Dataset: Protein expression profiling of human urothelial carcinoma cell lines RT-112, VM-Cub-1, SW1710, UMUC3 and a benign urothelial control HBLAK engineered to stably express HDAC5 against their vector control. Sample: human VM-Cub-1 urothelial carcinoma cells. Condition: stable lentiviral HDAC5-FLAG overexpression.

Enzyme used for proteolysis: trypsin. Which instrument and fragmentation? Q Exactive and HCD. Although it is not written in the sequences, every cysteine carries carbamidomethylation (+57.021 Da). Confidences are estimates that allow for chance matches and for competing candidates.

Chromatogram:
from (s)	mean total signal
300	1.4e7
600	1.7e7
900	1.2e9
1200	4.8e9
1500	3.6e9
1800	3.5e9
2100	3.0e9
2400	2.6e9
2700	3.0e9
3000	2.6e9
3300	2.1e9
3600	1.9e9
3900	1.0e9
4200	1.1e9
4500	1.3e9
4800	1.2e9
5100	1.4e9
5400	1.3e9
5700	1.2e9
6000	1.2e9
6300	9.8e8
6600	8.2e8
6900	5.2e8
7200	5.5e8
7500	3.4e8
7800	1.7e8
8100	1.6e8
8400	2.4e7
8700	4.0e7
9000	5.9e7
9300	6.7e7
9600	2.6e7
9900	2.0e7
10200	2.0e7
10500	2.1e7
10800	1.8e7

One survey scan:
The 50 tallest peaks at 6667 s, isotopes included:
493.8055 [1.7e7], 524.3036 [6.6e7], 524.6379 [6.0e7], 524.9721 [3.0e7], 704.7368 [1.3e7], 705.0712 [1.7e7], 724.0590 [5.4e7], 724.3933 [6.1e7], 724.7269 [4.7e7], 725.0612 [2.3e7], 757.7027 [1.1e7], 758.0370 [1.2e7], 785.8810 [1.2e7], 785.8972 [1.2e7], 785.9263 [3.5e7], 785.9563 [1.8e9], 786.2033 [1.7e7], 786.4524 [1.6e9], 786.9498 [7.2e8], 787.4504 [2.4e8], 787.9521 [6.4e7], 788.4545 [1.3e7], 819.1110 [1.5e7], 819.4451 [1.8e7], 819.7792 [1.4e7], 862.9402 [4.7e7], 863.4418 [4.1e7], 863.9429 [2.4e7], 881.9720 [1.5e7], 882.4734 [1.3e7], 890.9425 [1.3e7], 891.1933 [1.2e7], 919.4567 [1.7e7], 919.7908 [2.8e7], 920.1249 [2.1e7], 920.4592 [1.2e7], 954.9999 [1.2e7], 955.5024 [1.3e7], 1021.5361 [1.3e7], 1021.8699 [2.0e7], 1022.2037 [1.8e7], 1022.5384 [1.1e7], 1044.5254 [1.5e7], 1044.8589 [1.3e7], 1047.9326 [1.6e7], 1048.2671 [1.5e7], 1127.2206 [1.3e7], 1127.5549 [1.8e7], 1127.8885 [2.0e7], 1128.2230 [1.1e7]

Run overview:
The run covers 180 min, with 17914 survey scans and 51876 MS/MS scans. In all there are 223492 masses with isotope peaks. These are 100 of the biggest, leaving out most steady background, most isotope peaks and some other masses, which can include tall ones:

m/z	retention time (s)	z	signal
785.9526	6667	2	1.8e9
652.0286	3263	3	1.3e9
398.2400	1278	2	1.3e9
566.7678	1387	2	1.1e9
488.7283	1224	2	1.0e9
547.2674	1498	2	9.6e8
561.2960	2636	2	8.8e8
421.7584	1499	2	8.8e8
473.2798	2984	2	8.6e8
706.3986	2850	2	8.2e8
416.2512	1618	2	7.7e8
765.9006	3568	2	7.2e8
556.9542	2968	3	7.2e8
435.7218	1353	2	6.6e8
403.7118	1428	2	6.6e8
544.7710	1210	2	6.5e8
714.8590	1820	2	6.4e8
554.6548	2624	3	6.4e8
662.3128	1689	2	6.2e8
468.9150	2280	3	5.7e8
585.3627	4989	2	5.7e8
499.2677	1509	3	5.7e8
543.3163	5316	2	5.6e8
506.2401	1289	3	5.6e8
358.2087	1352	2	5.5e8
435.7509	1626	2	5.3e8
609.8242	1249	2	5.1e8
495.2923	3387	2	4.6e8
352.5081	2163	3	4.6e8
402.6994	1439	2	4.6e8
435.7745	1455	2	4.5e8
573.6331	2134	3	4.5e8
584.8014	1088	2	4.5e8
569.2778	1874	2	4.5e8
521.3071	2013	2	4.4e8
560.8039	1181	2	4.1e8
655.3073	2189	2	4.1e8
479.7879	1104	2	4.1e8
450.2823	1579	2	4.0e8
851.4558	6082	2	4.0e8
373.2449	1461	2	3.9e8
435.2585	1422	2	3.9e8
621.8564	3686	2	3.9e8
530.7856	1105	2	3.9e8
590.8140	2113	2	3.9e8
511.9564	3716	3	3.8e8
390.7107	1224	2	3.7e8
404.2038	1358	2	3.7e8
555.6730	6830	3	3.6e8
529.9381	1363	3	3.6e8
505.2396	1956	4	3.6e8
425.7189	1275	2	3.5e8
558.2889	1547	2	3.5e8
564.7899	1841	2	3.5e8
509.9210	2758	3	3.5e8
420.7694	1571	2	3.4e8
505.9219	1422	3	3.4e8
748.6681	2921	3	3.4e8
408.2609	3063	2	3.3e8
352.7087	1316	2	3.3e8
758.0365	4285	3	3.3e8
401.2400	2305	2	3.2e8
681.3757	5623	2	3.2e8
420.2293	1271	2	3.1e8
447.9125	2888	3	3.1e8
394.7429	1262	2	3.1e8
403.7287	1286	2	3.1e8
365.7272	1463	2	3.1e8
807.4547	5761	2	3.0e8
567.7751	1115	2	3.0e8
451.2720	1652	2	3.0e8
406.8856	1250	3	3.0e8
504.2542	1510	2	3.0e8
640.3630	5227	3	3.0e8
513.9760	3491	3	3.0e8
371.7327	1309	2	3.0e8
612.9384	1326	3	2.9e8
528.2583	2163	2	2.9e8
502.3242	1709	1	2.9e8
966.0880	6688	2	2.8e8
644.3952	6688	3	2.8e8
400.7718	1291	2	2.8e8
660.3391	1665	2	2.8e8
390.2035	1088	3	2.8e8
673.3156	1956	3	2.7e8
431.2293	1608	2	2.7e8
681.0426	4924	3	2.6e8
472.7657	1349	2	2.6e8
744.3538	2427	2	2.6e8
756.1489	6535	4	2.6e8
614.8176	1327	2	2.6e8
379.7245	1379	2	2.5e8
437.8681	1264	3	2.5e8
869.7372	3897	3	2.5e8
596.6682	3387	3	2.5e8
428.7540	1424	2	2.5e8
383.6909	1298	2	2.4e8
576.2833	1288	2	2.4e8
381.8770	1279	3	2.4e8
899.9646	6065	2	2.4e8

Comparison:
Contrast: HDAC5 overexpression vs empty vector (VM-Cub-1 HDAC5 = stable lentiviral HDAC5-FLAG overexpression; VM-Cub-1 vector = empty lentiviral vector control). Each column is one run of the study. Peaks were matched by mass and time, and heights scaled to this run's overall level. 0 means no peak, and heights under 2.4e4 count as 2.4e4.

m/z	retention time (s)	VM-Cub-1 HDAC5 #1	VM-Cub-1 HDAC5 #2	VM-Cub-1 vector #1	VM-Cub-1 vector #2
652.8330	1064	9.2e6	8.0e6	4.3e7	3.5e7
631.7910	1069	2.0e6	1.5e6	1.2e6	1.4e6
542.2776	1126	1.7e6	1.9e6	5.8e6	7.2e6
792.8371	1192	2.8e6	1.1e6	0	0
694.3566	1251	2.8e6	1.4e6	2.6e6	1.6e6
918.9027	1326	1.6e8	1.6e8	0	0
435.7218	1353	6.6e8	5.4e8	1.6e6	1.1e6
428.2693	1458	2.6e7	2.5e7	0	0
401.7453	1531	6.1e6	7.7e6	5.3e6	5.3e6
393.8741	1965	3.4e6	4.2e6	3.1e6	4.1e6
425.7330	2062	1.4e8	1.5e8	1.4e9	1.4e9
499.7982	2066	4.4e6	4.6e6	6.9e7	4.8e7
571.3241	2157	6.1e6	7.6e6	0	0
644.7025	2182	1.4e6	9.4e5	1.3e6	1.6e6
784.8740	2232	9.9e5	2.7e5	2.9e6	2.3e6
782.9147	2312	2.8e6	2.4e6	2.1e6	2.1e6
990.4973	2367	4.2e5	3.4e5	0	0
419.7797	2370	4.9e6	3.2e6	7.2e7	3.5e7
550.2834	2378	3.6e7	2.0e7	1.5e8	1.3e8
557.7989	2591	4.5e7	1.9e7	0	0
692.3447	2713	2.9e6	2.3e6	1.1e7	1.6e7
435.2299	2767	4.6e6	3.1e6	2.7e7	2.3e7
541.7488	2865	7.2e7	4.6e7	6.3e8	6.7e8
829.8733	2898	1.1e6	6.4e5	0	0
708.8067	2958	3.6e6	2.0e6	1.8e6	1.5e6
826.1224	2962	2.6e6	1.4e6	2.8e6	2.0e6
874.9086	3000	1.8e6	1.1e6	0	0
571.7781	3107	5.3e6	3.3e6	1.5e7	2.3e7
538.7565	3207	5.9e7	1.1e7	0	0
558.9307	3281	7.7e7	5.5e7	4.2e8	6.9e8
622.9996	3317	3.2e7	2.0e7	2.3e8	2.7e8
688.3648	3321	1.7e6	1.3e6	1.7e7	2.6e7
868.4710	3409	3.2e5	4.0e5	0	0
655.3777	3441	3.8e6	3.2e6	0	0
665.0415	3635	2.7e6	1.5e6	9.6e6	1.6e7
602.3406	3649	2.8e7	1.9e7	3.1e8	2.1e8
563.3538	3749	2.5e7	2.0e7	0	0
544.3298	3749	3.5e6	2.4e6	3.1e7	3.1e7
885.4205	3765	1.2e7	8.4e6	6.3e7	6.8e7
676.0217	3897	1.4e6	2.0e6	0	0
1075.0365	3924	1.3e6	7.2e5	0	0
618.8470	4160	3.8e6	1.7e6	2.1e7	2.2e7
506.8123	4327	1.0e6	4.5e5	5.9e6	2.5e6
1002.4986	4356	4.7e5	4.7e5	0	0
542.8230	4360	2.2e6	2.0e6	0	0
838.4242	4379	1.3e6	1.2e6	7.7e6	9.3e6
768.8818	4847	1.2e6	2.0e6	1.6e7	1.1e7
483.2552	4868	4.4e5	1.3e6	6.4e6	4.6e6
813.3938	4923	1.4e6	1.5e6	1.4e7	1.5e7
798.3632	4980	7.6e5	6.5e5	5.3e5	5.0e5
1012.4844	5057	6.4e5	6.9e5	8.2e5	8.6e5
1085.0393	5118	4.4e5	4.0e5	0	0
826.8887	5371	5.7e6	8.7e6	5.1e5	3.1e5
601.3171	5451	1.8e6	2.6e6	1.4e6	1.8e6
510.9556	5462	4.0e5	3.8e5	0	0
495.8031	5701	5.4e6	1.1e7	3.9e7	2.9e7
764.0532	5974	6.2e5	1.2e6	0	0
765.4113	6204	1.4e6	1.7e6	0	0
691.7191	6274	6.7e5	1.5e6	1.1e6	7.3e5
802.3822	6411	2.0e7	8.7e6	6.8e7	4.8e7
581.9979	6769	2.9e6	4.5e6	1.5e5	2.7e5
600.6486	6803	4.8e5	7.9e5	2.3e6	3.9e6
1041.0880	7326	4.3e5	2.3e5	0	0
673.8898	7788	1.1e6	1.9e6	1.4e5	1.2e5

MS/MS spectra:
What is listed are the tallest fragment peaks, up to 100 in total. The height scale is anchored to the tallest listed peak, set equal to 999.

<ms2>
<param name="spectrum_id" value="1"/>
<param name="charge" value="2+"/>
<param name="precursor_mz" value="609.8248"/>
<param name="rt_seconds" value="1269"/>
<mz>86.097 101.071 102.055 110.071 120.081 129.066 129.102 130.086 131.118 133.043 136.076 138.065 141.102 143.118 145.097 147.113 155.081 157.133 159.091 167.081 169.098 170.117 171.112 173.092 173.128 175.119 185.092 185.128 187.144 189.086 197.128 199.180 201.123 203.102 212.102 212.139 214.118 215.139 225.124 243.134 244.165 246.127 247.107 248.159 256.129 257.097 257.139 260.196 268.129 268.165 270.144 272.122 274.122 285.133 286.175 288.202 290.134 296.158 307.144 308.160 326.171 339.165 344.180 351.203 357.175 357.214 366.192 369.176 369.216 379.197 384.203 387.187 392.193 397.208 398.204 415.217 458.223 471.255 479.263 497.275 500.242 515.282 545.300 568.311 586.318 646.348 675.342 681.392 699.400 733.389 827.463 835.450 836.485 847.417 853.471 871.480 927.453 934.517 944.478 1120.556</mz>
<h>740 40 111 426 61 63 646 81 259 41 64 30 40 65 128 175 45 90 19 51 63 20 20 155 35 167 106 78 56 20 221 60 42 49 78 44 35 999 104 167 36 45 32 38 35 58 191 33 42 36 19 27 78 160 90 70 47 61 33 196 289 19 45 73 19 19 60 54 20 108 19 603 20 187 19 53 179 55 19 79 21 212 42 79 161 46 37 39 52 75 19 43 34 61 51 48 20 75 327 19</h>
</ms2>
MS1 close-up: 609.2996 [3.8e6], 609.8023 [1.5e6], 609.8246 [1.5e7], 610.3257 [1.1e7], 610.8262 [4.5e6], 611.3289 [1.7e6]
Marked peaks: 147.113 y1, 248.159 y2, 326.171 y6²⁺, 835.450 y8, 934.517 y9, 285.133 b2, 384.203 b3, 129.102 y1-H2O, 130.086 y1-NH3, 366.192 b3-H2O, 257.139 a2, 86.097 immonium L/I, 110.071 immonium H, 120.081 immonium F
Likeliest peptide: HFVALSTNTTK [90%]

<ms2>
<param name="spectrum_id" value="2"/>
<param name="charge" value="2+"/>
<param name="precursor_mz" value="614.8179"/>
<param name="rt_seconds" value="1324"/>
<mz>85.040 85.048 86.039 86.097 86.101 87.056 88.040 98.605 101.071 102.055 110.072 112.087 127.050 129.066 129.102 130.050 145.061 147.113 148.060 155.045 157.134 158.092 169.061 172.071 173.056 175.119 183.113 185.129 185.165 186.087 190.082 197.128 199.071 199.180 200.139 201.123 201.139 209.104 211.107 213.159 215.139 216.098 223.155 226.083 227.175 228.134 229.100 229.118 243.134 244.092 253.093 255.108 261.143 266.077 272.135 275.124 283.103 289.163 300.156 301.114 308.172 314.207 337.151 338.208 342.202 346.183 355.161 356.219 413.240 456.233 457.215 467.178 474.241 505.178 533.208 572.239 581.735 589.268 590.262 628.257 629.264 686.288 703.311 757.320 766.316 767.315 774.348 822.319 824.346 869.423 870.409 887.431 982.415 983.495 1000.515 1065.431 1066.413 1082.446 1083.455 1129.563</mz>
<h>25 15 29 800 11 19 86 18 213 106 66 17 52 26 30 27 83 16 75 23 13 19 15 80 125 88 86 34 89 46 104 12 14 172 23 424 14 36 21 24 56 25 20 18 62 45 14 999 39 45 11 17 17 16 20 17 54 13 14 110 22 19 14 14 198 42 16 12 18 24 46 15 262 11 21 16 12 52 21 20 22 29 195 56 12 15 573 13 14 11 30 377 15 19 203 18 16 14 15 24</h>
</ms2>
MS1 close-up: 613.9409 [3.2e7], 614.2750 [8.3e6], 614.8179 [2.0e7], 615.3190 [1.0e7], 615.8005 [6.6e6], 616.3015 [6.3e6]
Marked peaks: 175.119 y1, 289.163 y2, 346.183 y3, 474.241 y4, 589.268 y5, 703.311 y6, 774.348 y7, 887.431 y8, 1000.515 y9, 1129.563 y10, 229.118 b2, 342.202 b3, 158.092 y1-NH3, 272.135 y2-NH3, 456.233 y4-H2O, 457.215 y4-NH3, 572.239 y5-NH3, 686.288 y6-NH3, 757.320 y7-NH3, 869.423 y8-H2O, 870.409 y8-NH3, 983.495 y9-NH3, 211.107 b2-H2O, 201.123 a2, 314.207 a3, 157.134 int IA-CO, 172.071 int GN, 185.129 int IA, 186.087 int AN, 199.180 int II-CO, 215.139 int EI-CO, 216.098 int DQ-CO, 227.175 int II, 243.134 int EI, 244.092 int DQ, 301.114 int AND, 338.208 int EII-H2O, 356.219 int EII, 86.097 immonium L/I, 87.056 immonium N, 88.040 immonium D, 101.071 immonium Q, 102.055 immonium E, 112.087 immonium R-NH3
Likeliest peptide: VEIIANDQGNR [65%]; alternatively VEILANDQGNR [30%]
The sequence fits with Ile and with Leu.

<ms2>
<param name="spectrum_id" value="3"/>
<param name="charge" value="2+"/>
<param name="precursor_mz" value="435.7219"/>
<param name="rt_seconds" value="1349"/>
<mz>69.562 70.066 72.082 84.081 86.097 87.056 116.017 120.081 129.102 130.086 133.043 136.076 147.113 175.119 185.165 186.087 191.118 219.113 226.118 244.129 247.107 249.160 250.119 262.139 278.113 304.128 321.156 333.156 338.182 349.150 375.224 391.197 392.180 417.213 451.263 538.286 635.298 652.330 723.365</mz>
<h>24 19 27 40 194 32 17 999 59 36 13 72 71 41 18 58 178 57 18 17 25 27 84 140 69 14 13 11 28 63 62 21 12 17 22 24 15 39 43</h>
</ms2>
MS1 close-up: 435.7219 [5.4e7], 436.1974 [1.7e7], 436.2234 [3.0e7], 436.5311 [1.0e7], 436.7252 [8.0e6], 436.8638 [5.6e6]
Marked peaks: 147.113 y1, 262.139 y2, 375.224 y3, 538.286 y4, 652.330 y5, 723.365 y6, 219.113 b2, 333.156 b3, 129.102 y1-H2O, 130.086 y1-NH3, 244.129 y2-H2O, 635.298 y5-NH3, 191.118 a2, 186.087 int AN, 250.119 int NY-CO, 278.113 int NY, 349.150 int ANY, 391.197 int NYI, 392.180 int YID, 84.081 immonium K-NH3, 86.097 immonium L/I, 87.056 immonium N, 120.081 immonium F, 136.076 immonium Y
Likeliest peptide: FANYIDK [99%]

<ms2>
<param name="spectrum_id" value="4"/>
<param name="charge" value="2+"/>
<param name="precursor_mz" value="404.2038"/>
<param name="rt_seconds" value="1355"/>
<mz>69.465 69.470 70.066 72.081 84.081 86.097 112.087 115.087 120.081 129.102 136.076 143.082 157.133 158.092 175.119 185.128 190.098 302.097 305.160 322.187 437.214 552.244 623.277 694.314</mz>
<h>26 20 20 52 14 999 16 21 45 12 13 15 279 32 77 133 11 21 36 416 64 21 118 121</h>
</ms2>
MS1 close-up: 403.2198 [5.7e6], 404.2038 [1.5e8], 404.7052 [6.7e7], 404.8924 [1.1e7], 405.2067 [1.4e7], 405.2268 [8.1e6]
Marked peaks: 175.119 y1, 322.187 y2, 437.214 y3, 552.244 y4, 623.277 y5, 694.314 y6, 185.128 b2, 158.092 y1-NH3, 305.160 y2-NH3, 157.133 a2, 115.087 int AA-CO, 143.082 int AA, 302.097 int ADD, 86.097 immonium L/I, 112.087 immonium R-NH3, 120.081 immonium F
Likeliest peptide: LAADDFR [99%]

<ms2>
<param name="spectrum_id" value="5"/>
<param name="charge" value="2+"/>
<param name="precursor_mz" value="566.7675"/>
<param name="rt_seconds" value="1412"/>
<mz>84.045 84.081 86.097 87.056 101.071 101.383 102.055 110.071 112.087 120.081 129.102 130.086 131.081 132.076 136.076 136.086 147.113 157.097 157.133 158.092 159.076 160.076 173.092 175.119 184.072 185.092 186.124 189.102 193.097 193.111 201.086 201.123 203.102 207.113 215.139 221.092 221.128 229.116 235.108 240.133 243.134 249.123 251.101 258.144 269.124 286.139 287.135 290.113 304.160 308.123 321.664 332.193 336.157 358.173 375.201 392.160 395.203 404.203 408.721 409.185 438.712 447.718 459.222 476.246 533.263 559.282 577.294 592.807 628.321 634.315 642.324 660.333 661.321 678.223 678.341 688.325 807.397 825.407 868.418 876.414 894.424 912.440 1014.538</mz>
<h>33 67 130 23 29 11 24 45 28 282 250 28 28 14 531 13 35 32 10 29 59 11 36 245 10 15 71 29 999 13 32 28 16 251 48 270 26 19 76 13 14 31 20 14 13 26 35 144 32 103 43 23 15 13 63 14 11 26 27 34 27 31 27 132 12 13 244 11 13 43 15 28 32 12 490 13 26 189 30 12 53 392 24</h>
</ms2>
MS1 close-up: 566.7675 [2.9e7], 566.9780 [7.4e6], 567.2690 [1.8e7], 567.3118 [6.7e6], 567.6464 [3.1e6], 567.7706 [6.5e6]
Marked peaks: 175.119 y1, 304.160 y2, 375.201 y3, 476.246 y4, 577.294 y5, 678.341 y6, 825.407 y7, 912.440 y8, 221.092 b2, 308.123 b3, 158.092 y1-NH3, 287.135 y2-NH3, 358.173 y3-NH3, 459.222 y4-NH3, 559.282 y5-H2O, 660.333 y6-H2O, 807.397 y7-H2O, 404.203 y7-H2O²⁺, 894.424 y8-H2O, 447.718 y8-H2O²⁺, 290.113 b3-H2O, 193.097 a2, 173.092 int TA, 185.092 int TT-H2O, 201.086 int AE, 203.102 int TT, 207.113 int SF-CO, 221.128 int FT-CO, 235.108 int SF, 249.123 int FT, 251.101 int YS, 336.157 int SFT, 84.045 immonium E-H2O, 102.055 immonium E, 112.087 immonium R-NH3, 120.081 immonium F, 136.076 immonium Y
Likeliest peptide: GYSFTTTAER [99%]

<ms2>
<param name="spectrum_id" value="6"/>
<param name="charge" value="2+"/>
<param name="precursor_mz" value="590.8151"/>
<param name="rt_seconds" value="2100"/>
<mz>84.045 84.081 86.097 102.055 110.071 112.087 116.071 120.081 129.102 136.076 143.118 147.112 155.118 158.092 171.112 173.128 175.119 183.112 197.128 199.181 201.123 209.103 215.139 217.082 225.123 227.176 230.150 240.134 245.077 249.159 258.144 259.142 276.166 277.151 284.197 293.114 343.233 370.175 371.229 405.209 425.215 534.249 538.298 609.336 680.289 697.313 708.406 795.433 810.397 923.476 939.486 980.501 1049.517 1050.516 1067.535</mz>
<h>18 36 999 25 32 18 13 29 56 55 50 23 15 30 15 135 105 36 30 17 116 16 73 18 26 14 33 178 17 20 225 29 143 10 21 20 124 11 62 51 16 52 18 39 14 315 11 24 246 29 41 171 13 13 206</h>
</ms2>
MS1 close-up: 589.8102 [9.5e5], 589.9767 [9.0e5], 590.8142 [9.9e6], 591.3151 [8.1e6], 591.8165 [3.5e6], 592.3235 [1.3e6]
Marked peaks: 175.119 y1, 276.166 y2, 405.209 y3, 534.249 y4, 697.313 y5, 810.397 y6, 923.476 y7, 980.501 y8, 1067.535 y9, 201.123 b2, 258.144 b3, 371.229 b4, 158.092 y1-NH3, 259.142 y2-NH3, 680.289 y5-NH3, 1049.517 y9-H2O, 1050.516 y9-NH3, 183.112 b2-H2O, 240.134 b3-H2O, 173.128 a2, 230.150 a3, 343.233 a4, 143.118 int GL-CO, 171.112 int GL, 199.181 int LI-CO, 227.176 int LI, 284.197 int GLI, 293.114 int YE, 84.045 immonium E-H2O, 86.097 immonium L/I, 102.055 immonium E, 112.087 immonium R-NH3, 136.076 immonium Y
Likeliest peptide: ISGLIYEETR [99%]
Probably mixed in: ELGSSVALYSR, charge 2, m/z 591.31; its peaks: 425.215 y3, 538.298 y4, 609.336 y5, 708.406 y6, 795.433 y7, 939.486 y9

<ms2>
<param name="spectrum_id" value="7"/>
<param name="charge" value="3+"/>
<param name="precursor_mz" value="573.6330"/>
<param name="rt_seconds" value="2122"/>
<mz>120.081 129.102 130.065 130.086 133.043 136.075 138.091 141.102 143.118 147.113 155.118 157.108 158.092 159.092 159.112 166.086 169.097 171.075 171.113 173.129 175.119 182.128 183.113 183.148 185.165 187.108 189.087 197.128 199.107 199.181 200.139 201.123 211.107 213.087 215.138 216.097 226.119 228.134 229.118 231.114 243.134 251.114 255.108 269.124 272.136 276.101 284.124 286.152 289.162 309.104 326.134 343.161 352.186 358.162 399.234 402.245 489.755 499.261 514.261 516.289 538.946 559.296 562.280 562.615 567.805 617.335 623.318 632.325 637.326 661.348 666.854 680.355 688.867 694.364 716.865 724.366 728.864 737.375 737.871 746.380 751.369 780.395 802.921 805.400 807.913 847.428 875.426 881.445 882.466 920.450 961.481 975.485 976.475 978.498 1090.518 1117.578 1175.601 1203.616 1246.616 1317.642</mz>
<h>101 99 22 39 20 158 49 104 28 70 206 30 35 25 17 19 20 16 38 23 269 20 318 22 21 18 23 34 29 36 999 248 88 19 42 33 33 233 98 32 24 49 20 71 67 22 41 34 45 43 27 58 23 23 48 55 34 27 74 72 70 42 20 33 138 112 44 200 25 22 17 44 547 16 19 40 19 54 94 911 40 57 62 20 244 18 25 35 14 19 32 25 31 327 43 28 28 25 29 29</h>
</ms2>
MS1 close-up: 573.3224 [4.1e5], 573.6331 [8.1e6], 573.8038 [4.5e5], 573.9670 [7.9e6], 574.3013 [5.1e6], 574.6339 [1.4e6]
Marked peaks: 175.119 y1, 289.162 y2, 402.245 y3, 516.289 y4, 617.335 y5, 780.395 y6, 881.445 y7, 978.498 y8, 489.755 y8²⁺, 567.805 y9²⁺, 632.325 y10²⁺, 688.867 y11²⁺, 746.380 y12²⁺, 802.921 y13²⁺, 228.134 b2, 343.161 b3, 1317.642 b11, 157.108 y1-H2O, 158.092 y1-NH3, 272.136 y2-NH3, 499.261 y4-NH3, 961.481 y8-NH3, 1117.578 y9-NH3, 559.296 y9-NH3²⁺, 1246.616 y10-NH3, 623.318 y10-H2O²⁺, 680.355 y11-NH3²⁺, 737.375 y12-H2O²⁺, 737.871 y12-NH3²⁺, 211.107 b2-NH3, 326.134 b3-NH3, 724.366 b6-NH3, 200.139 a2, 171.113 int PT-CO, 199.107 int PT, 201.123 int LD-CO, 215.138 int IE-CO, 216.097 int TN, 229.118 int LD, 243.134 int IE, 286.152 int ER, 358.162 int DIE, 399.234 int IER, 514.261 int DIER, 136.075 immonium Y
Likeliest peptide: NLDIERPTYTNLNR [99%]

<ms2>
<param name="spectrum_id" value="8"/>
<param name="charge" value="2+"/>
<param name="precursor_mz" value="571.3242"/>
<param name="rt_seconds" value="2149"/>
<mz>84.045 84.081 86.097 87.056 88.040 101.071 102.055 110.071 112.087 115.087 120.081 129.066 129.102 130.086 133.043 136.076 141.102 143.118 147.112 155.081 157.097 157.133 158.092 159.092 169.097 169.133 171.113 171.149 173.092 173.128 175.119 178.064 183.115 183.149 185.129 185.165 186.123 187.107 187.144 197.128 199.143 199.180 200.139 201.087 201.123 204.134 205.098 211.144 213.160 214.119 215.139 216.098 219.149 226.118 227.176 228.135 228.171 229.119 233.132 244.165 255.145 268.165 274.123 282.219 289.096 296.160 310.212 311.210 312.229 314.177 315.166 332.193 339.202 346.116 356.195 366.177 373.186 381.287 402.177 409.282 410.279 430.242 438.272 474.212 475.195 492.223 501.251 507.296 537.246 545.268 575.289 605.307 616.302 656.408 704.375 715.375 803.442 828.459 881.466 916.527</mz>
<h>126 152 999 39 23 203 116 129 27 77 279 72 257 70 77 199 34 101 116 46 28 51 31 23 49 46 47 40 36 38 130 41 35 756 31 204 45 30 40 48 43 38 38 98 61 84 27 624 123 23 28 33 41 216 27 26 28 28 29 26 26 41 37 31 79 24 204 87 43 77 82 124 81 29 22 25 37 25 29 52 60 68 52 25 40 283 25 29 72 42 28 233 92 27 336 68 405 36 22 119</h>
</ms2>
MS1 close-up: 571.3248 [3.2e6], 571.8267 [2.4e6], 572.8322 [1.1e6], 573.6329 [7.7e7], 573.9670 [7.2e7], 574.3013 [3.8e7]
Marked peaks: 147.112 y1, 204.134 y2, 332.193 y3, 492.223 y4, 605.307 y5, 704.375 y6, 803.442 y7, 916.527 y8, 507.296 y9²⁺, 129.066 b2, 226.118 b3, 339.202 b4, 438.272 b5, 129.102 y1-H2O, 130.086 y1-NH3, 186.123 y2-H2O, 187.107 y2-NH3, 315.166 y3-NH3, 474.212 y4-H2O, 475.195 y4-NH3, 101.071 a2, 410.279 a5, 310.212 int PLV, 312.229 int LVV, 346.116 int CQG, 402.177 int ICQ, 409.282 int PLVV, 501.251 int VICQ, 84.045 immonium Q-NH3, 84.081 immonium K-NH3, 86.097 immonium L/I, 133.043 immonium C(cam)
Likeliest peptide: GAPLVVICQGK [99%]

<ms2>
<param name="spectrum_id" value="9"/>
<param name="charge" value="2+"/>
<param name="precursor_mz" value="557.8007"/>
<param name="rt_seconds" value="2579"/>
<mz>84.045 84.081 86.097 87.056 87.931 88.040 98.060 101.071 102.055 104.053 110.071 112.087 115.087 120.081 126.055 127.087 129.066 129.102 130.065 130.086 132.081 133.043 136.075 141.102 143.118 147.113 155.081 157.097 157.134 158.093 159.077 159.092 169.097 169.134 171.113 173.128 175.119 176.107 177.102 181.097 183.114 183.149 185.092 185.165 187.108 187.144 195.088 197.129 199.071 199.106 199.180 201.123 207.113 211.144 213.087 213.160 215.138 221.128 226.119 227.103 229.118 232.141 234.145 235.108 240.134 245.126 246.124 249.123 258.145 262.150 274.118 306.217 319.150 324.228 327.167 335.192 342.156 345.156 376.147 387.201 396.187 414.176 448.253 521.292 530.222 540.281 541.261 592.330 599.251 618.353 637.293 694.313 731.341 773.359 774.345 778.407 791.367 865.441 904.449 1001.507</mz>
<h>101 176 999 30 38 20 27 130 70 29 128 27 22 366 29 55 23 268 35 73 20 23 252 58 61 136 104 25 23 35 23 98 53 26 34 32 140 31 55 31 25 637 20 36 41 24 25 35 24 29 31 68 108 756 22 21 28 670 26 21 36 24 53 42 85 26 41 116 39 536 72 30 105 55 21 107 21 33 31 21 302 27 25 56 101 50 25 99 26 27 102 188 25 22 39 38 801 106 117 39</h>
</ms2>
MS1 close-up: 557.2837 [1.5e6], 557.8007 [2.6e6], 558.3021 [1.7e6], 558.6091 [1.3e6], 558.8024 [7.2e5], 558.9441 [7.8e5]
Marked peaks: 175.119 y1, 262.150 y2, 637.293 y5, 319.150 y5²⁺, 694.313 y6, 791.367 y7, 396.187 y7²⁺, 904.449 y8, 1001.507 y9, 211.144 b2, 324.228 b3, 158.093 y1-NH3, 245.126 y2-NH3, 773.359 y7-H2O, 774.345 y7-NH3, 306.217 b3-H2O, 183.149 a2, 127.087 int PG-CO, 155.081 int PG, 376.147 int PYD, 530.222 int PGPYD, 86.097 immonium L/I, 88.040 immonium D, 112.087 immonium R-NH3, 136.075 immonium Y
Likeliest peptide: LPLPGPYDSR [99%]

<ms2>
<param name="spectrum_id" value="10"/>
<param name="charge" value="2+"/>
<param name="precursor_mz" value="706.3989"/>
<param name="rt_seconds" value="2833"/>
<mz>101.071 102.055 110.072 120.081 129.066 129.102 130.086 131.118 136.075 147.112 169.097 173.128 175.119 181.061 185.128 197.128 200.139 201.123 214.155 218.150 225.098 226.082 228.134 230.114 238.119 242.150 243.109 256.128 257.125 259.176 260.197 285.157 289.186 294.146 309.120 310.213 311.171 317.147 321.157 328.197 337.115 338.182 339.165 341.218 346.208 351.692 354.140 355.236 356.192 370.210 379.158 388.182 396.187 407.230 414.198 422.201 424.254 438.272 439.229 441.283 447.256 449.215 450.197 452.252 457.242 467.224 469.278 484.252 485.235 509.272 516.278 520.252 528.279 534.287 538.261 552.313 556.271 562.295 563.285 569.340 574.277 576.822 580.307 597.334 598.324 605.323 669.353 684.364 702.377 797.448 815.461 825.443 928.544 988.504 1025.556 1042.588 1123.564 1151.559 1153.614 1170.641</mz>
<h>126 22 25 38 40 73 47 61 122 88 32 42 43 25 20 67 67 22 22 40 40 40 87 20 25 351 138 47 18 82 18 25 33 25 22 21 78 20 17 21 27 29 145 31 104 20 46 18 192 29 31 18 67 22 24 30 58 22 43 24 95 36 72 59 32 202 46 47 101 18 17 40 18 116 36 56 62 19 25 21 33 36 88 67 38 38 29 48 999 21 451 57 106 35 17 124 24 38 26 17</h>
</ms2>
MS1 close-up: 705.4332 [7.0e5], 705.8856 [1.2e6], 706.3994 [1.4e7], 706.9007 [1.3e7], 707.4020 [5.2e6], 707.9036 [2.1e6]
Marked peaks: 147.112 y1, 218.150 y2, 289.186 y3, 346.208 y4, 447.256 y5, 534.287 y6, 605.323 y7, 702.377 y8, 351.692 y8²⁺, 815.461 y9, 928.544 y10, 1042.588 y11, 1170.641 y12, 129.066 b2, 242.150 b3, 370.210 b4, 484.252 b5, 597.334 b6, 129.102 y1-H2O, 130.086 y1-NH3, 200.139 y2-H2O, 201.123 y2-NH3, 328.197 y4-H2O, 516.278 y6-H2O, 684.364 y8-H2O, 797.448 y9-H2O, 1025.556 y11-NH3, 1153.614 y12-NH3, 576.822 y12-H2O²⁺, 467.224 b5-NH3, 580.307 b6-NH3, 101.071 a2, 214.155 a3, 569.340 a6, 169.097 int PA, 185.128 int AL, 228.134 int NI, 230.114 int TGA, 238.119 int PAS-H2O, 243.109 int QN, 256.128 int PAS, 317.147 int ASTG, 341.218 int NII, 356.192 int LQN, 414.198 int PASTG, 438.272 int NIIP, 469.278 int LQNI, 485.235 int PASTGA
Likeliest peptide: GALQNIIPASTGAAK [99%]

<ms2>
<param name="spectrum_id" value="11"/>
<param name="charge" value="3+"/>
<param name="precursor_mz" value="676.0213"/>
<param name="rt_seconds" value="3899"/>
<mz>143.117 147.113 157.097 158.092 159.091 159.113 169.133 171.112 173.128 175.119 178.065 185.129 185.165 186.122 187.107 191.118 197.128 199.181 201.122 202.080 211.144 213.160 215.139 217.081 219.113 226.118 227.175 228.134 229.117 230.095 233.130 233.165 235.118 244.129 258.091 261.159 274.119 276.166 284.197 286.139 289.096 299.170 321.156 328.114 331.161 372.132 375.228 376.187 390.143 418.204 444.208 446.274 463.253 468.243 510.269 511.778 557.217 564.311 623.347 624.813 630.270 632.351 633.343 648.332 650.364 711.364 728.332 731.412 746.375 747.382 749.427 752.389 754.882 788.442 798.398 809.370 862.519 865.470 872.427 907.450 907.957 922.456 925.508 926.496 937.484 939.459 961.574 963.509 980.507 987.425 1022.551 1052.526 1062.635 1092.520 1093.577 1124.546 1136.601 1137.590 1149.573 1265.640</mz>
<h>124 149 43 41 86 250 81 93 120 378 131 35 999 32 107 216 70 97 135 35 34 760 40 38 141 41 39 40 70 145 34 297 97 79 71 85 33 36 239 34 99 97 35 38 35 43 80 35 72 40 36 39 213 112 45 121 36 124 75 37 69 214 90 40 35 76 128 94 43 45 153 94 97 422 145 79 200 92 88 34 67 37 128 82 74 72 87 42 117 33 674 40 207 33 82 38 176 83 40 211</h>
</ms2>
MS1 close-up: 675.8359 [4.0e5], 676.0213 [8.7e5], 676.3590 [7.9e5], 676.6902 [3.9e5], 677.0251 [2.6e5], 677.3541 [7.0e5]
Marked peaks: 175.119 y1, 276.166 y2, 446.274 y4, 632.351 y5, 731.412 y6, 788.442 y7, 925.508 y8, 463.253 y8²⁺, 1022.551 y9, 511.778 y9²⁺, 1136.601 y10, 1265.640 y11, 711.364 y13²⁺, 754.882 y14²⁺, 798.398 y15²⁺, 907.450 y17²⁺, 213.160 b2, 284.197 b3, 158.092 y1-NH3, 624.813 y11-NH3²⁺, 746.375 y14-NH3²⁺, 185.165 a2, 143.117 int VA-CO, 157.097 int GV, 171.112 int VA, 173.128 int VT-CO, 191.118 int AF-CO, 201.122 int VT, 219.113 int AF, 226.118 int SGV-H2O, 229.117 int VE, 235.118 int PH, 244.129 int SGV, 286.139 int GVE, 331.161 int SSGV, 159.091 immonium W, 907.957 y17²⁺ M+1
Likeliest peptide: LVAFSSGVENPHGVWAVTR [99%]

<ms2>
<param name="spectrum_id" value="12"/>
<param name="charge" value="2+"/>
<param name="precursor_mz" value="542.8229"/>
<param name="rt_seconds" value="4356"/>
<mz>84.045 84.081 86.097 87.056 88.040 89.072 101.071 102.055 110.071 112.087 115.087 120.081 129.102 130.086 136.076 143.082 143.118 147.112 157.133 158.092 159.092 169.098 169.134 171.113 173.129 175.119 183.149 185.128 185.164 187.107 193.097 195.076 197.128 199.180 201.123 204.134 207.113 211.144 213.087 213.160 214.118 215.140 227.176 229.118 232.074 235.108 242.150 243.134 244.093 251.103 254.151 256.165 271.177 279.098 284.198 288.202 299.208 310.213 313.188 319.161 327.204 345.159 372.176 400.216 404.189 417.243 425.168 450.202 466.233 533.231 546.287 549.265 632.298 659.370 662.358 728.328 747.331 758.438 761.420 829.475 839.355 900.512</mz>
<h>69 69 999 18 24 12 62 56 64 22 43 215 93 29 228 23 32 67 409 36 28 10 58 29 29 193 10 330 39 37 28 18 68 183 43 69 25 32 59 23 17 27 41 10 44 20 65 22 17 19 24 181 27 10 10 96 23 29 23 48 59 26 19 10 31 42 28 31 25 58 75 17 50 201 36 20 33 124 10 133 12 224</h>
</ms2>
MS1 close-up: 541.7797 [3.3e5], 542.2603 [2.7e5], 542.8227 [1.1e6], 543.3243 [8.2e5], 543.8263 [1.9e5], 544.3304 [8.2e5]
Marked peaks: 175.119 y1, 288.202 y2, 417.243 y3, 546.287 y4, 659.370 y5, 758.438 y6, 829.475 y7, 900.512 y8, 185.128 b2, 256.165 b3, 327.204 b4, 158.092 y1-NH3, 271.177 y2-NH3, 400.216 y3-NH3, 157.133 a2, 299.208 a4, 115.087 int AA-CO, 143.082 int AA, 143.118 int AV-CO, 171.113 int AV, 185.164 int VL-CO, 213.160 int VL, 215.140 int LE-CO, 242.150 int AAV, 243.134 int LE, 284.198 int AVL, 372.176 int LEE, 84.045 immonium E-H2O, 86.097 immonium L/I, 102.055 immonium E, 112.087 immonium R-NH3
Likeliest peptide: ALAAVLEELR [99%]

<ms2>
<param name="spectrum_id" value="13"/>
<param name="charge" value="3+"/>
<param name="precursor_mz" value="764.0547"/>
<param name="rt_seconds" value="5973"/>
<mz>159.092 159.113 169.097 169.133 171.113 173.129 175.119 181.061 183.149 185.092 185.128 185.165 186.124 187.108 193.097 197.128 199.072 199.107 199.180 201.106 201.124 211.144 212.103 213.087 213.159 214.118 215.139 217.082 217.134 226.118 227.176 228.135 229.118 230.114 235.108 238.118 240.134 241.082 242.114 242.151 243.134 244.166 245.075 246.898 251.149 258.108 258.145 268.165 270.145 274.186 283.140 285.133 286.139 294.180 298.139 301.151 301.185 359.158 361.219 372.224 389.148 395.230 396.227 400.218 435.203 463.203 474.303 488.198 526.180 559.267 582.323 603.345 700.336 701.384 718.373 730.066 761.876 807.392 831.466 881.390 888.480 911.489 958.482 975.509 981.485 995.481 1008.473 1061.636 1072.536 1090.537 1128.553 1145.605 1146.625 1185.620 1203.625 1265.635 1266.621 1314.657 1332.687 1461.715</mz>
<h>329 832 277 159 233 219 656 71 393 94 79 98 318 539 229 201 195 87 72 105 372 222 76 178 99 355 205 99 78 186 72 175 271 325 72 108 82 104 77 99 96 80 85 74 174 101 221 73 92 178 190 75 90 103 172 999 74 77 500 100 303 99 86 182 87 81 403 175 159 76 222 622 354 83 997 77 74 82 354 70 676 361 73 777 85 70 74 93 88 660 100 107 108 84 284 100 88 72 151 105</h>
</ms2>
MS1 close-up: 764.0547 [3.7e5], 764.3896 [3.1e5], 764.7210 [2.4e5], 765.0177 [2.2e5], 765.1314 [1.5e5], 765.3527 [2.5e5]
Marked peaks: 175.119 y1, 274.186 y2, 361.219 y3, 474.303 y4, 603.345 y5, 718.373 y6, 831.466 y7, 888.480 y8, 975.509 y9, 1090.537 y10, 1203.625 y11, 1461.715 y13, 187.108 b2, 301.151 b3, 400.218 b4, 701.384 b7, 958.482 b9, 1072.536 y10-H2O, 1185.620 y11-H2O, 1314.657 y12-H2O, 169.097 b2-H2O, 283.140 b3-H2O, 582.323 b6-H2O, 159.113 a2, 372.224 a4, 171.113 int GL, 173.129 int SL-CO, 186.124 int VN-CO, 197.128 int LT-H2O, 201.124 int SL, 212.103 int TQ-H2O, 214.118 int VN, 215.139 int LT, 217.082 int DE-CO, 229.118 int LD, 230.114 int TQ, 240.134 int SGL-H2O, 243.134 int EL, 245.075 int DE, 258.108 int QE, 258.145 int SGL, 286.139 int GLD, 359.158 int TQE, 488.198 int TQEE
Likeliest peptide: SVNVSLTQEELDSGLDELSVR [99%]

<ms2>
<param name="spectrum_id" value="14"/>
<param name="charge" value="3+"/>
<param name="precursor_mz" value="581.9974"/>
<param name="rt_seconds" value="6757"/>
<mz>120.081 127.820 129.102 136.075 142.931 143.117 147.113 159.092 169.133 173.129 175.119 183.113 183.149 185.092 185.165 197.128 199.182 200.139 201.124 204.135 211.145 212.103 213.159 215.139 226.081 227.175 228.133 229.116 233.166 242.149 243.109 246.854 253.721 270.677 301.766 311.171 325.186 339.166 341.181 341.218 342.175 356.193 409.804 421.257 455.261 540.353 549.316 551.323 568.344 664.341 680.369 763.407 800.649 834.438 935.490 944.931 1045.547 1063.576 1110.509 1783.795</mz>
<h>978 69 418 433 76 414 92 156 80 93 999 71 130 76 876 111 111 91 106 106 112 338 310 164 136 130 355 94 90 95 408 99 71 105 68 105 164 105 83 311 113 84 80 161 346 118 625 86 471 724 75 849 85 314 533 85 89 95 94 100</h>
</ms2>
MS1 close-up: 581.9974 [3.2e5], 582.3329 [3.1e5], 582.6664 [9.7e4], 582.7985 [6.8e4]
Marked peaks: 175.119 y1, 421.257 y3, 549.316 y4, 664.341 y5, 763.407 y6, 834.438 y7, 935.490 y8, 213.159 b2, 341.218 b3, 455.261 b4, 568.344 b5, 1045.547 y9-H2O, 551.323 b5-NH3, 185.165 a2, 540.353 a5, 199.182 int II-CO, 200.139 int VQ-CO, 227.175 int II, 228.133 int VQ, 242.149 int IQ, 243.109 int QN, 342.175 int VQN, 356.193 int QNI, 120.081 immonium F
Likeliest peptide: LVQNIIQTAVDQFVR [99%]

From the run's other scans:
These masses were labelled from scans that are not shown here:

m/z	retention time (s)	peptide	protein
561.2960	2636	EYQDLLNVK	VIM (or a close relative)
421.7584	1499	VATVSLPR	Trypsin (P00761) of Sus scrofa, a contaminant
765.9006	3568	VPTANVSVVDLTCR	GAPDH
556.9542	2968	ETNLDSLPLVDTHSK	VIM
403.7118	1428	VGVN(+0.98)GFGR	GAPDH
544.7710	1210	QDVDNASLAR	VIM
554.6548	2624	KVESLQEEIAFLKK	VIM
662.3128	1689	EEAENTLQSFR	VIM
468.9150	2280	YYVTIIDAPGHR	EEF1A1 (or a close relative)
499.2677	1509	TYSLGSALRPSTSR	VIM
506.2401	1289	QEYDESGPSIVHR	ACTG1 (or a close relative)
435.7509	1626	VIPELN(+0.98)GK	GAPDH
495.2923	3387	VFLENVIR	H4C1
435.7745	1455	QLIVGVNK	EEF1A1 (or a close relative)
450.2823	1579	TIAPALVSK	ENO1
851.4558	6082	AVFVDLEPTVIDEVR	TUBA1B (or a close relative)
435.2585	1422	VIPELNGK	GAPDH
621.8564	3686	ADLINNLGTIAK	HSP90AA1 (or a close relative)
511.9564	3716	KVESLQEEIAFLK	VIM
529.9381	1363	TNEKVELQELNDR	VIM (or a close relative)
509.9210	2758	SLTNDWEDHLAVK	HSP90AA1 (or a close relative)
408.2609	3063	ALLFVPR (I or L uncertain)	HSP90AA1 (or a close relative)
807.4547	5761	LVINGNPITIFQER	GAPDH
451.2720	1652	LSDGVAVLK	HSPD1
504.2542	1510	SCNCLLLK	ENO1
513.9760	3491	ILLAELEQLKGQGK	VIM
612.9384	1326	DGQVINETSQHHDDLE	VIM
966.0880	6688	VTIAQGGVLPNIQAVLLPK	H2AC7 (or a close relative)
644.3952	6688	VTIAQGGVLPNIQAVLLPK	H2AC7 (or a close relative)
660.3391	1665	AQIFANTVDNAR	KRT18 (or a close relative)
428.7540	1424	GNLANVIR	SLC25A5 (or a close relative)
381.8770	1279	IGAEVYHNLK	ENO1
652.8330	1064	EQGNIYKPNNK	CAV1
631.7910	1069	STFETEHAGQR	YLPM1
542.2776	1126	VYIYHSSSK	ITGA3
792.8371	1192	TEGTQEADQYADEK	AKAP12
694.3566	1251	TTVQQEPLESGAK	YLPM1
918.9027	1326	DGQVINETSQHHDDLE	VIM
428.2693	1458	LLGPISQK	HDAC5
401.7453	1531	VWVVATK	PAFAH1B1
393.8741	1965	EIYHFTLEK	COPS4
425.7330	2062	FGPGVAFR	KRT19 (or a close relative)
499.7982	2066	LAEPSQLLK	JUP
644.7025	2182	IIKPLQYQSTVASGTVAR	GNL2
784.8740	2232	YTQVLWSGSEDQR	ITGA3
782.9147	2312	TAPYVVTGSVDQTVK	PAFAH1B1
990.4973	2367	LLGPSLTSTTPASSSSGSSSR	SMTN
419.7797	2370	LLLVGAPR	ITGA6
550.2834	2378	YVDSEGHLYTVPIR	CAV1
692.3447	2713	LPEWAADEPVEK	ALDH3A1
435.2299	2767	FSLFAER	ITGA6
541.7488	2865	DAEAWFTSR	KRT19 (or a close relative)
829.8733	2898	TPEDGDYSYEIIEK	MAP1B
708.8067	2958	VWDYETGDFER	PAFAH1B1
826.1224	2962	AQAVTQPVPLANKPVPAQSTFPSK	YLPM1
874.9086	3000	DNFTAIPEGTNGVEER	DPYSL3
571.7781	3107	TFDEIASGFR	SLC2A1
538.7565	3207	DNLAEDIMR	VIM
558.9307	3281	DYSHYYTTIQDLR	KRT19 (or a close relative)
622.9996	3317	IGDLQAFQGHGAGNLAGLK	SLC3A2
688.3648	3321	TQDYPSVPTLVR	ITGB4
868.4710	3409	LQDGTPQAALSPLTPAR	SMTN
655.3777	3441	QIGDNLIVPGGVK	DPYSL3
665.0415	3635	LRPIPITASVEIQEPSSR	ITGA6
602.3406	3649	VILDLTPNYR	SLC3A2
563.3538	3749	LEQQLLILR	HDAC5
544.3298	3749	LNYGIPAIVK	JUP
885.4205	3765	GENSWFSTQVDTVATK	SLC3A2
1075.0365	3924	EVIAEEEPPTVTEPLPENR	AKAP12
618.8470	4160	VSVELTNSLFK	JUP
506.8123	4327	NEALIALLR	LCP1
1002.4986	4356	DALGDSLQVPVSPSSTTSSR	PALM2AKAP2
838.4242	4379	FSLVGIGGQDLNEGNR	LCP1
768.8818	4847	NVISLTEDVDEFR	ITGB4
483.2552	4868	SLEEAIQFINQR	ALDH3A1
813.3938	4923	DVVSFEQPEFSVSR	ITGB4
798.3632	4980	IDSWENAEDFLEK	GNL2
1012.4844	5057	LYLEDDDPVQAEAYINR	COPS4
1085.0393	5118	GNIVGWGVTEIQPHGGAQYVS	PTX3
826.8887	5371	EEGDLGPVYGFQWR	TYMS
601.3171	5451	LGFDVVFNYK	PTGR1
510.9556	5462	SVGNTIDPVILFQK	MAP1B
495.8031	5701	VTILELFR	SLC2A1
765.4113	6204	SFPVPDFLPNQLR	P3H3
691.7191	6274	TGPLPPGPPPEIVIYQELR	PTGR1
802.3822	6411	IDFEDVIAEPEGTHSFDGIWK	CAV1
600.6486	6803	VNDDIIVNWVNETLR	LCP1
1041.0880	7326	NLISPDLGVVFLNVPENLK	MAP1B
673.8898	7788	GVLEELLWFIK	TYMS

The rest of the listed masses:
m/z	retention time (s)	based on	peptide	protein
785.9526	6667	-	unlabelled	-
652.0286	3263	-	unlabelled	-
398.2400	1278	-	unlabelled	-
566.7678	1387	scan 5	GYSFTTTAER	ACTG1 (or a close relative)
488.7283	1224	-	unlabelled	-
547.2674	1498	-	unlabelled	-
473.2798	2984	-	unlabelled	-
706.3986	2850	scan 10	GALQNIIPASTGAAK	GAPDH
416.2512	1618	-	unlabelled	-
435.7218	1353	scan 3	FANYIDK	VIM
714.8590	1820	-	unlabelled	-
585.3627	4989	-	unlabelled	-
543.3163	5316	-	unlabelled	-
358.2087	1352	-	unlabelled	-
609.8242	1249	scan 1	HFVALSTNTTK	GPI
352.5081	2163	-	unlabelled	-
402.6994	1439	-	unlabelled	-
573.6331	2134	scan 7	NLDIERPTYTNLNR	TUBA1B (or a close relative)
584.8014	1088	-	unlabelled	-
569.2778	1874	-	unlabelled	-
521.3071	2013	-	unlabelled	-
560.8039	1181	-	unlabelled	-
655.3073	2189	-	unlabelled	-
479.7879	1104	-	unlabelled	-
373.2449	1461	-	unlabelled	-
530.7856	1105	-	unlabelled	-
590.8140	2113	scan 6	ISGLIYEETR	H4C1
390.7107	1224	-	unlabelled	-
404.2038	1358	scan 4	LAADDFR	KRT19 (or a close relative)
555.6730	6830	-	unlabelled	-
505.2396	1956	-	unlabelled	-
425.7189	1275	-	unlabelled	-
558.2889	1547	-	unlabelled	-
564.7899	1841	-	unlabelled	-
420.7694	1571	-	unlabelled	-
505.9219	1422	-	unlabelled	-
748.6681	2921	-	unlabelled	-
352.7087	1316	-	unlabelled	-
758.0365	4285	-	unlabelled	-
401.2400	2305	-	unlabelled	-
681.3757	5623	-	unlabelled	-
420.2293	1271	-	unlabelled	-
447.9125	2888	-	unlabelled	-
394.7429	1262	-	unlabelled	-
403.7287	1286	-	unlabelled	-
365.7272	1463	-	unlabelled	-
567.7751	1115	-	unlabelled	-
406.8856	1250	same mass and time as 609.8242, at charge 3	HFVALSTNTTK	GPI
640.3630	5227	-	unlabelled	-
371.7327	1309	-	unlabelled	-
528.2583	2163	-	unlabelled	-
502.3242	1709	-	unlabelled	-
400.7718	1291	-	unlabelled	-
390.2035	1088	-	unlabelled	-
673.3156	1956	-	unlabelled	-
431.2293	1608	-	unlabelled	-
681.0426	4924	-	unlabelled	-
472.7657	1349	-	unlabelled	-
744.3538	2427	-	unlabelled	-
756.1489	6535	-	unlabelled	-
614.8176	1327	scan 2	VEIIANDQGNR (I or L uncertain)	HSPA8 (or a close relative)
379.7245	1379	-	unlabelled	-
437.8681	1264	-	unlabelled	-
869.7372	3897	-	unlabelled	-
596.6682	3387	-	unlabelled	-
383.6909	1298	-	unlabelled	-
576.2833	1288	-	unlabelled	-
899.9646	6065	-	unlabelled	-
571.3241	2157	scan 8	GAPLVVICQGK	DPYSL3
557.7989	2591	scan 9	LPLPGPYDSR	HDAC5
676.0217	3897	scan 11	LVAFSSGVENPHGVWAVTR	P3H3
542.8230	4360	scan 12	ALAAVLEELR	PTX3
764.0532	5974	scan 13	SVNVSLTQEELDSGLDELSVR	PALM2AKAP2
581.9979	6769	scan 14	LVQNIIQTAVDQFVR	AKAP12

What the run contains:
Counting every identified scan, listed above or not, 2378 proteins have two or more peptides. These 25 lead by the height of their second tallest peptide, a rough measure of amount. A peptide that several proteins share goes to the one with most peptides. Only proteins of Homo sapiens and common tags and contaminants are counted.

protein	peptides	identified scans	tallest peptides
Actin, cytoplasmic 2 (ACTG1, P63261)	30	103	1.1e9 1.1e9 5.6e8
Elongation factor 1-alpha 1 (EEF1A1, P68104) (or a close relative)	31	73	1.0e9 9.7e8 6.0e8
Vimentin (VIM, P08670)	52	211	8.8e8 7.2e8 6.6e8
Glyceraldehyde-3-phosphate dehydrogenase (GAPDH, P04406)	31	119	8.2e8 7.2e8 6.6e8
Histone H2A type 1-D (H2AC7, P20671) (or a close relative)	7	16	1.1e9 5.0e8 2.8e8
Histone H4 (H4C1, P62805)	8	31	4.6e8 4.5e8 3.9e8
Tubulin alpha-1B chain (TUBA1B, P68363) (or a close relative)	27	92	4.5e8 4.2e8 4.0e8
Heat shock protein HSP 90-alpha (HSP90AA1, P07900)	54	115	3.9e8 3.7e8 3.5e8
Alpha-enolase (ENO1, P06733)	32	79	4.0e8 3.0e8 2.7e8
Heat shock cognate 71 kDa protein (HSPA8, P11142)	33	83	2.7e8 2.6e8 2.3e8
ADP/ATP translocase 2 (SLC25A5, P05141)	21	39	2.5e8 2.4e8 2.2e8
Keratin, type I cytoskeletal 18 (KRT18, P05783)	23	39	2.8e8 2.1e8 1.6e8
60 kDa heat shock protein, mitochondrial (HSPD1, P10809)	37	98	3.0e8 1.9e8 1.9e8
Pyruvate kinase PKM (PKM, P14618)	36	78	2.0e8 1.9e8 1.9e8
L-lactate dehydrogenase B chain (LDHB, P07195)	20	41	2.2e8 1.9e8 1.2e8
Elongation factor 2 (EEF2, P13639)	43	76	2.0e8 1.8e8 1.3e8
Heterogeneous nuclear ribonucleoprotein A1 (HNRNPA1, P09651)	25	52	2.0e8 1.8e8 1.4e8
Annexin A2 (ANXA2, P07355)	23	48	2.3e8 1.8e8 1.5e8
Tubulin beta chain (TUBB, P07437)	30	72	1.7e8 1.7e8 1.5e8
Heat shock protein HSP 90-beta (HSP90AB1, P08238)	28	52	2.0e8 1.6e8 1.6e8
Keratin, type II cytoskeletal 7 (KRT7, P08729)	33	50	4.4e8 1.6e8 1.5e8
Keratin, type II cytoskeletal 8 (KRT8, P05787)	24	41	1.8e8 1.6e8 1.2e8
Profilin-1 (PFN1, P07737)	11	32	1.6e8 1.6e8 1.2e8
Keratin, type I cytoskeletal 19 (KRT19, P08727)	28	41	3.7e8 1.4e8 7.7e7
L-lactate dehydrogenase A chain (LDHA, P00338)	18	30	1.5e8 1.4e8 8.9e7

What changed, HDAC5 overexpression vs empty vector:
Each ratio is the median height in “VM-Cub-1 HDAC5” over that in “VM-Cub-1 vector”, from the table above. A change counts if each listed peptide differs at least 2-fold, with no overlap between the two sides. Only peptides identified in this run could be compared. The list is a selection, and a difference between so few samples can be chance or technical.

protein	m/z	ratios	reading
Vimentin (VIM, P08670)	435.7218, 918.9027, 538.7565	440, over 6700, over 1500	higher in VM-Cub-1 HDAC5
Histone deacetylase 5 (HDAC5, Q9UQL6)	557.7989, 428.2693, 563.3538	over 1300, over 1100, over 940	higher in VM-Cub-1 HDAC5, not detected in VM-Cub-1 vector
Dihydropyrimidinase-related protein 3 (DPYSL3, Q14195)	571.3241, 655.3777, 874.9086	over 290, over 150, over 60	higher in VM-Cub-1 HDAC5, not detected in VM-Cub-1 vector
Prolyl 3-hydroxylase 3 (P3H3, Q8IVL6)	676.0217, 765.4113	over 71, over 65	higher in VM-Cub-1 HDAC5, not detected in VM-Cub-1 vector
Pentraxin-related protein PTX3 (PTX3, P26022)	542.8230, 1085.0393	over 88, over 18	higher in VM-Cub-1 HDAC5, not detected in VM-Cub-1 vector
A-kinase anchor protein 12 (AKAP12, Q02952)	581.9979, 792.8371, 1075.0365	18, over 81, over 42	higher in VM-Cub-1 HDAC5
PALM2-AKAP2 fusion protein (PALM2AKAP2, Q9Y2D5)	764.0532, 1002.4986	over 38, over 20	higher in VM-Cub-1 HDAC5, not detected in VM-Cub-1 vector
Microtubule-associated protein 1B (MAP1B, P46821)	829.8733, 1041.0880, 510.9556	over 36, over 14, over 16	higher in VM-Cub-1 HDAC5, not detected in VM-Cub-1 vector
Smoothelin (SMTN, P53814)	990.4973, 868.4710	over 16, over 15	higher in VM-Cub-1 HDAC5, not detected in VM-Cub-1 vector
Thymidylate synthase (TYMS, P04818)	826.8887, 673.8898	18, 12	higher in VM-Cub-1 HDAC5
Platelet-activating factor acetylhydrolase IB subunit beta (PAFAH1B1, P43034)	401.7453, 708.8067, 782.9147	1.3, 1.7, 1.2	no clear change
Prostaglandin reductase 1 (PTGR1, Q14914)	601.3171, 691.7191	1.4, 1.2	no clear change
Nucleolar GTP-binding protein 2 (GNL2, Q13823)	644.7025, 798.3632	0.81, 1.4	no clear change
YLP motif-containing protein 1 (YLPM1, P49750)	694.3566, 826.1224, 631.7910	1, 0.83, 1.3	no clear change
COP9 signalosome complex subunit 4 (COPS4, Q9BT78)	393.8741, 1012.4844	1.1, 0.79	no clear change
Integrin alpha-3 (ITGA3, P26006)	542.2776, 784.8740	0.28, 0.24	lower in VM-Cub-1 HDAC5
Solute carrier family 2, facilitated glucose transporter member 1 (SLC2A1, P11166)	495.8031, 571.7781	0.24, 0.23	lower in VM-Cub-1 HDAC5
Caveolin-1 (CAV1, Q03135)	550.2834, 802.3822, 652.8330	0.2, 0.247, 0.22	lower in VM-Cub-1 HDAC5
Aldehyde dehydrogenase, dimeric NADP-preferring (ALDH3A1, P30838)	692.3447, 483.2552	0.19, 0.16	lower in VM-Cub-1 HDAC5
Plastin-2 (LCP1, P13796)	838.4242, 506.8123, 600.6486	0.15, 0.17, 0.2	lower in VM-Cub-1 HDAC5
Integrin alpha-6 (ITGA6, P23229)	419.7797, 435.2299, 665.0415	0.076, 0.15, 0.16	lower in VM-Cub-1 HDAC5
Amino acid transporter heavy chain SLC3A2 (SLC3A2, P08195)	622.9996, 602.3406, 885.4205	0.1, 0.09, 0.16	lower in VM-Cub-1 HDAC5
Keratin, type I cytoskeletal 19 (KRT19, P08727)	425.7330, 558.9307, 541.7488	0.1, 0.12, 0.091	lower in VM-Cub-1 HDAC5
Integrin beta-4 (ITGB4, P16144)	688.3648, 813.3938, 768.8818	0.07, 0.1, 0.12	lower in VM-Cub-1 HDAC5
Junction plakoglobin (JUP, P14923)	499.7982, 618.8470, 544.3298	0.077, 0.13, 0.095	lower in VM-Cub-1 HDAC5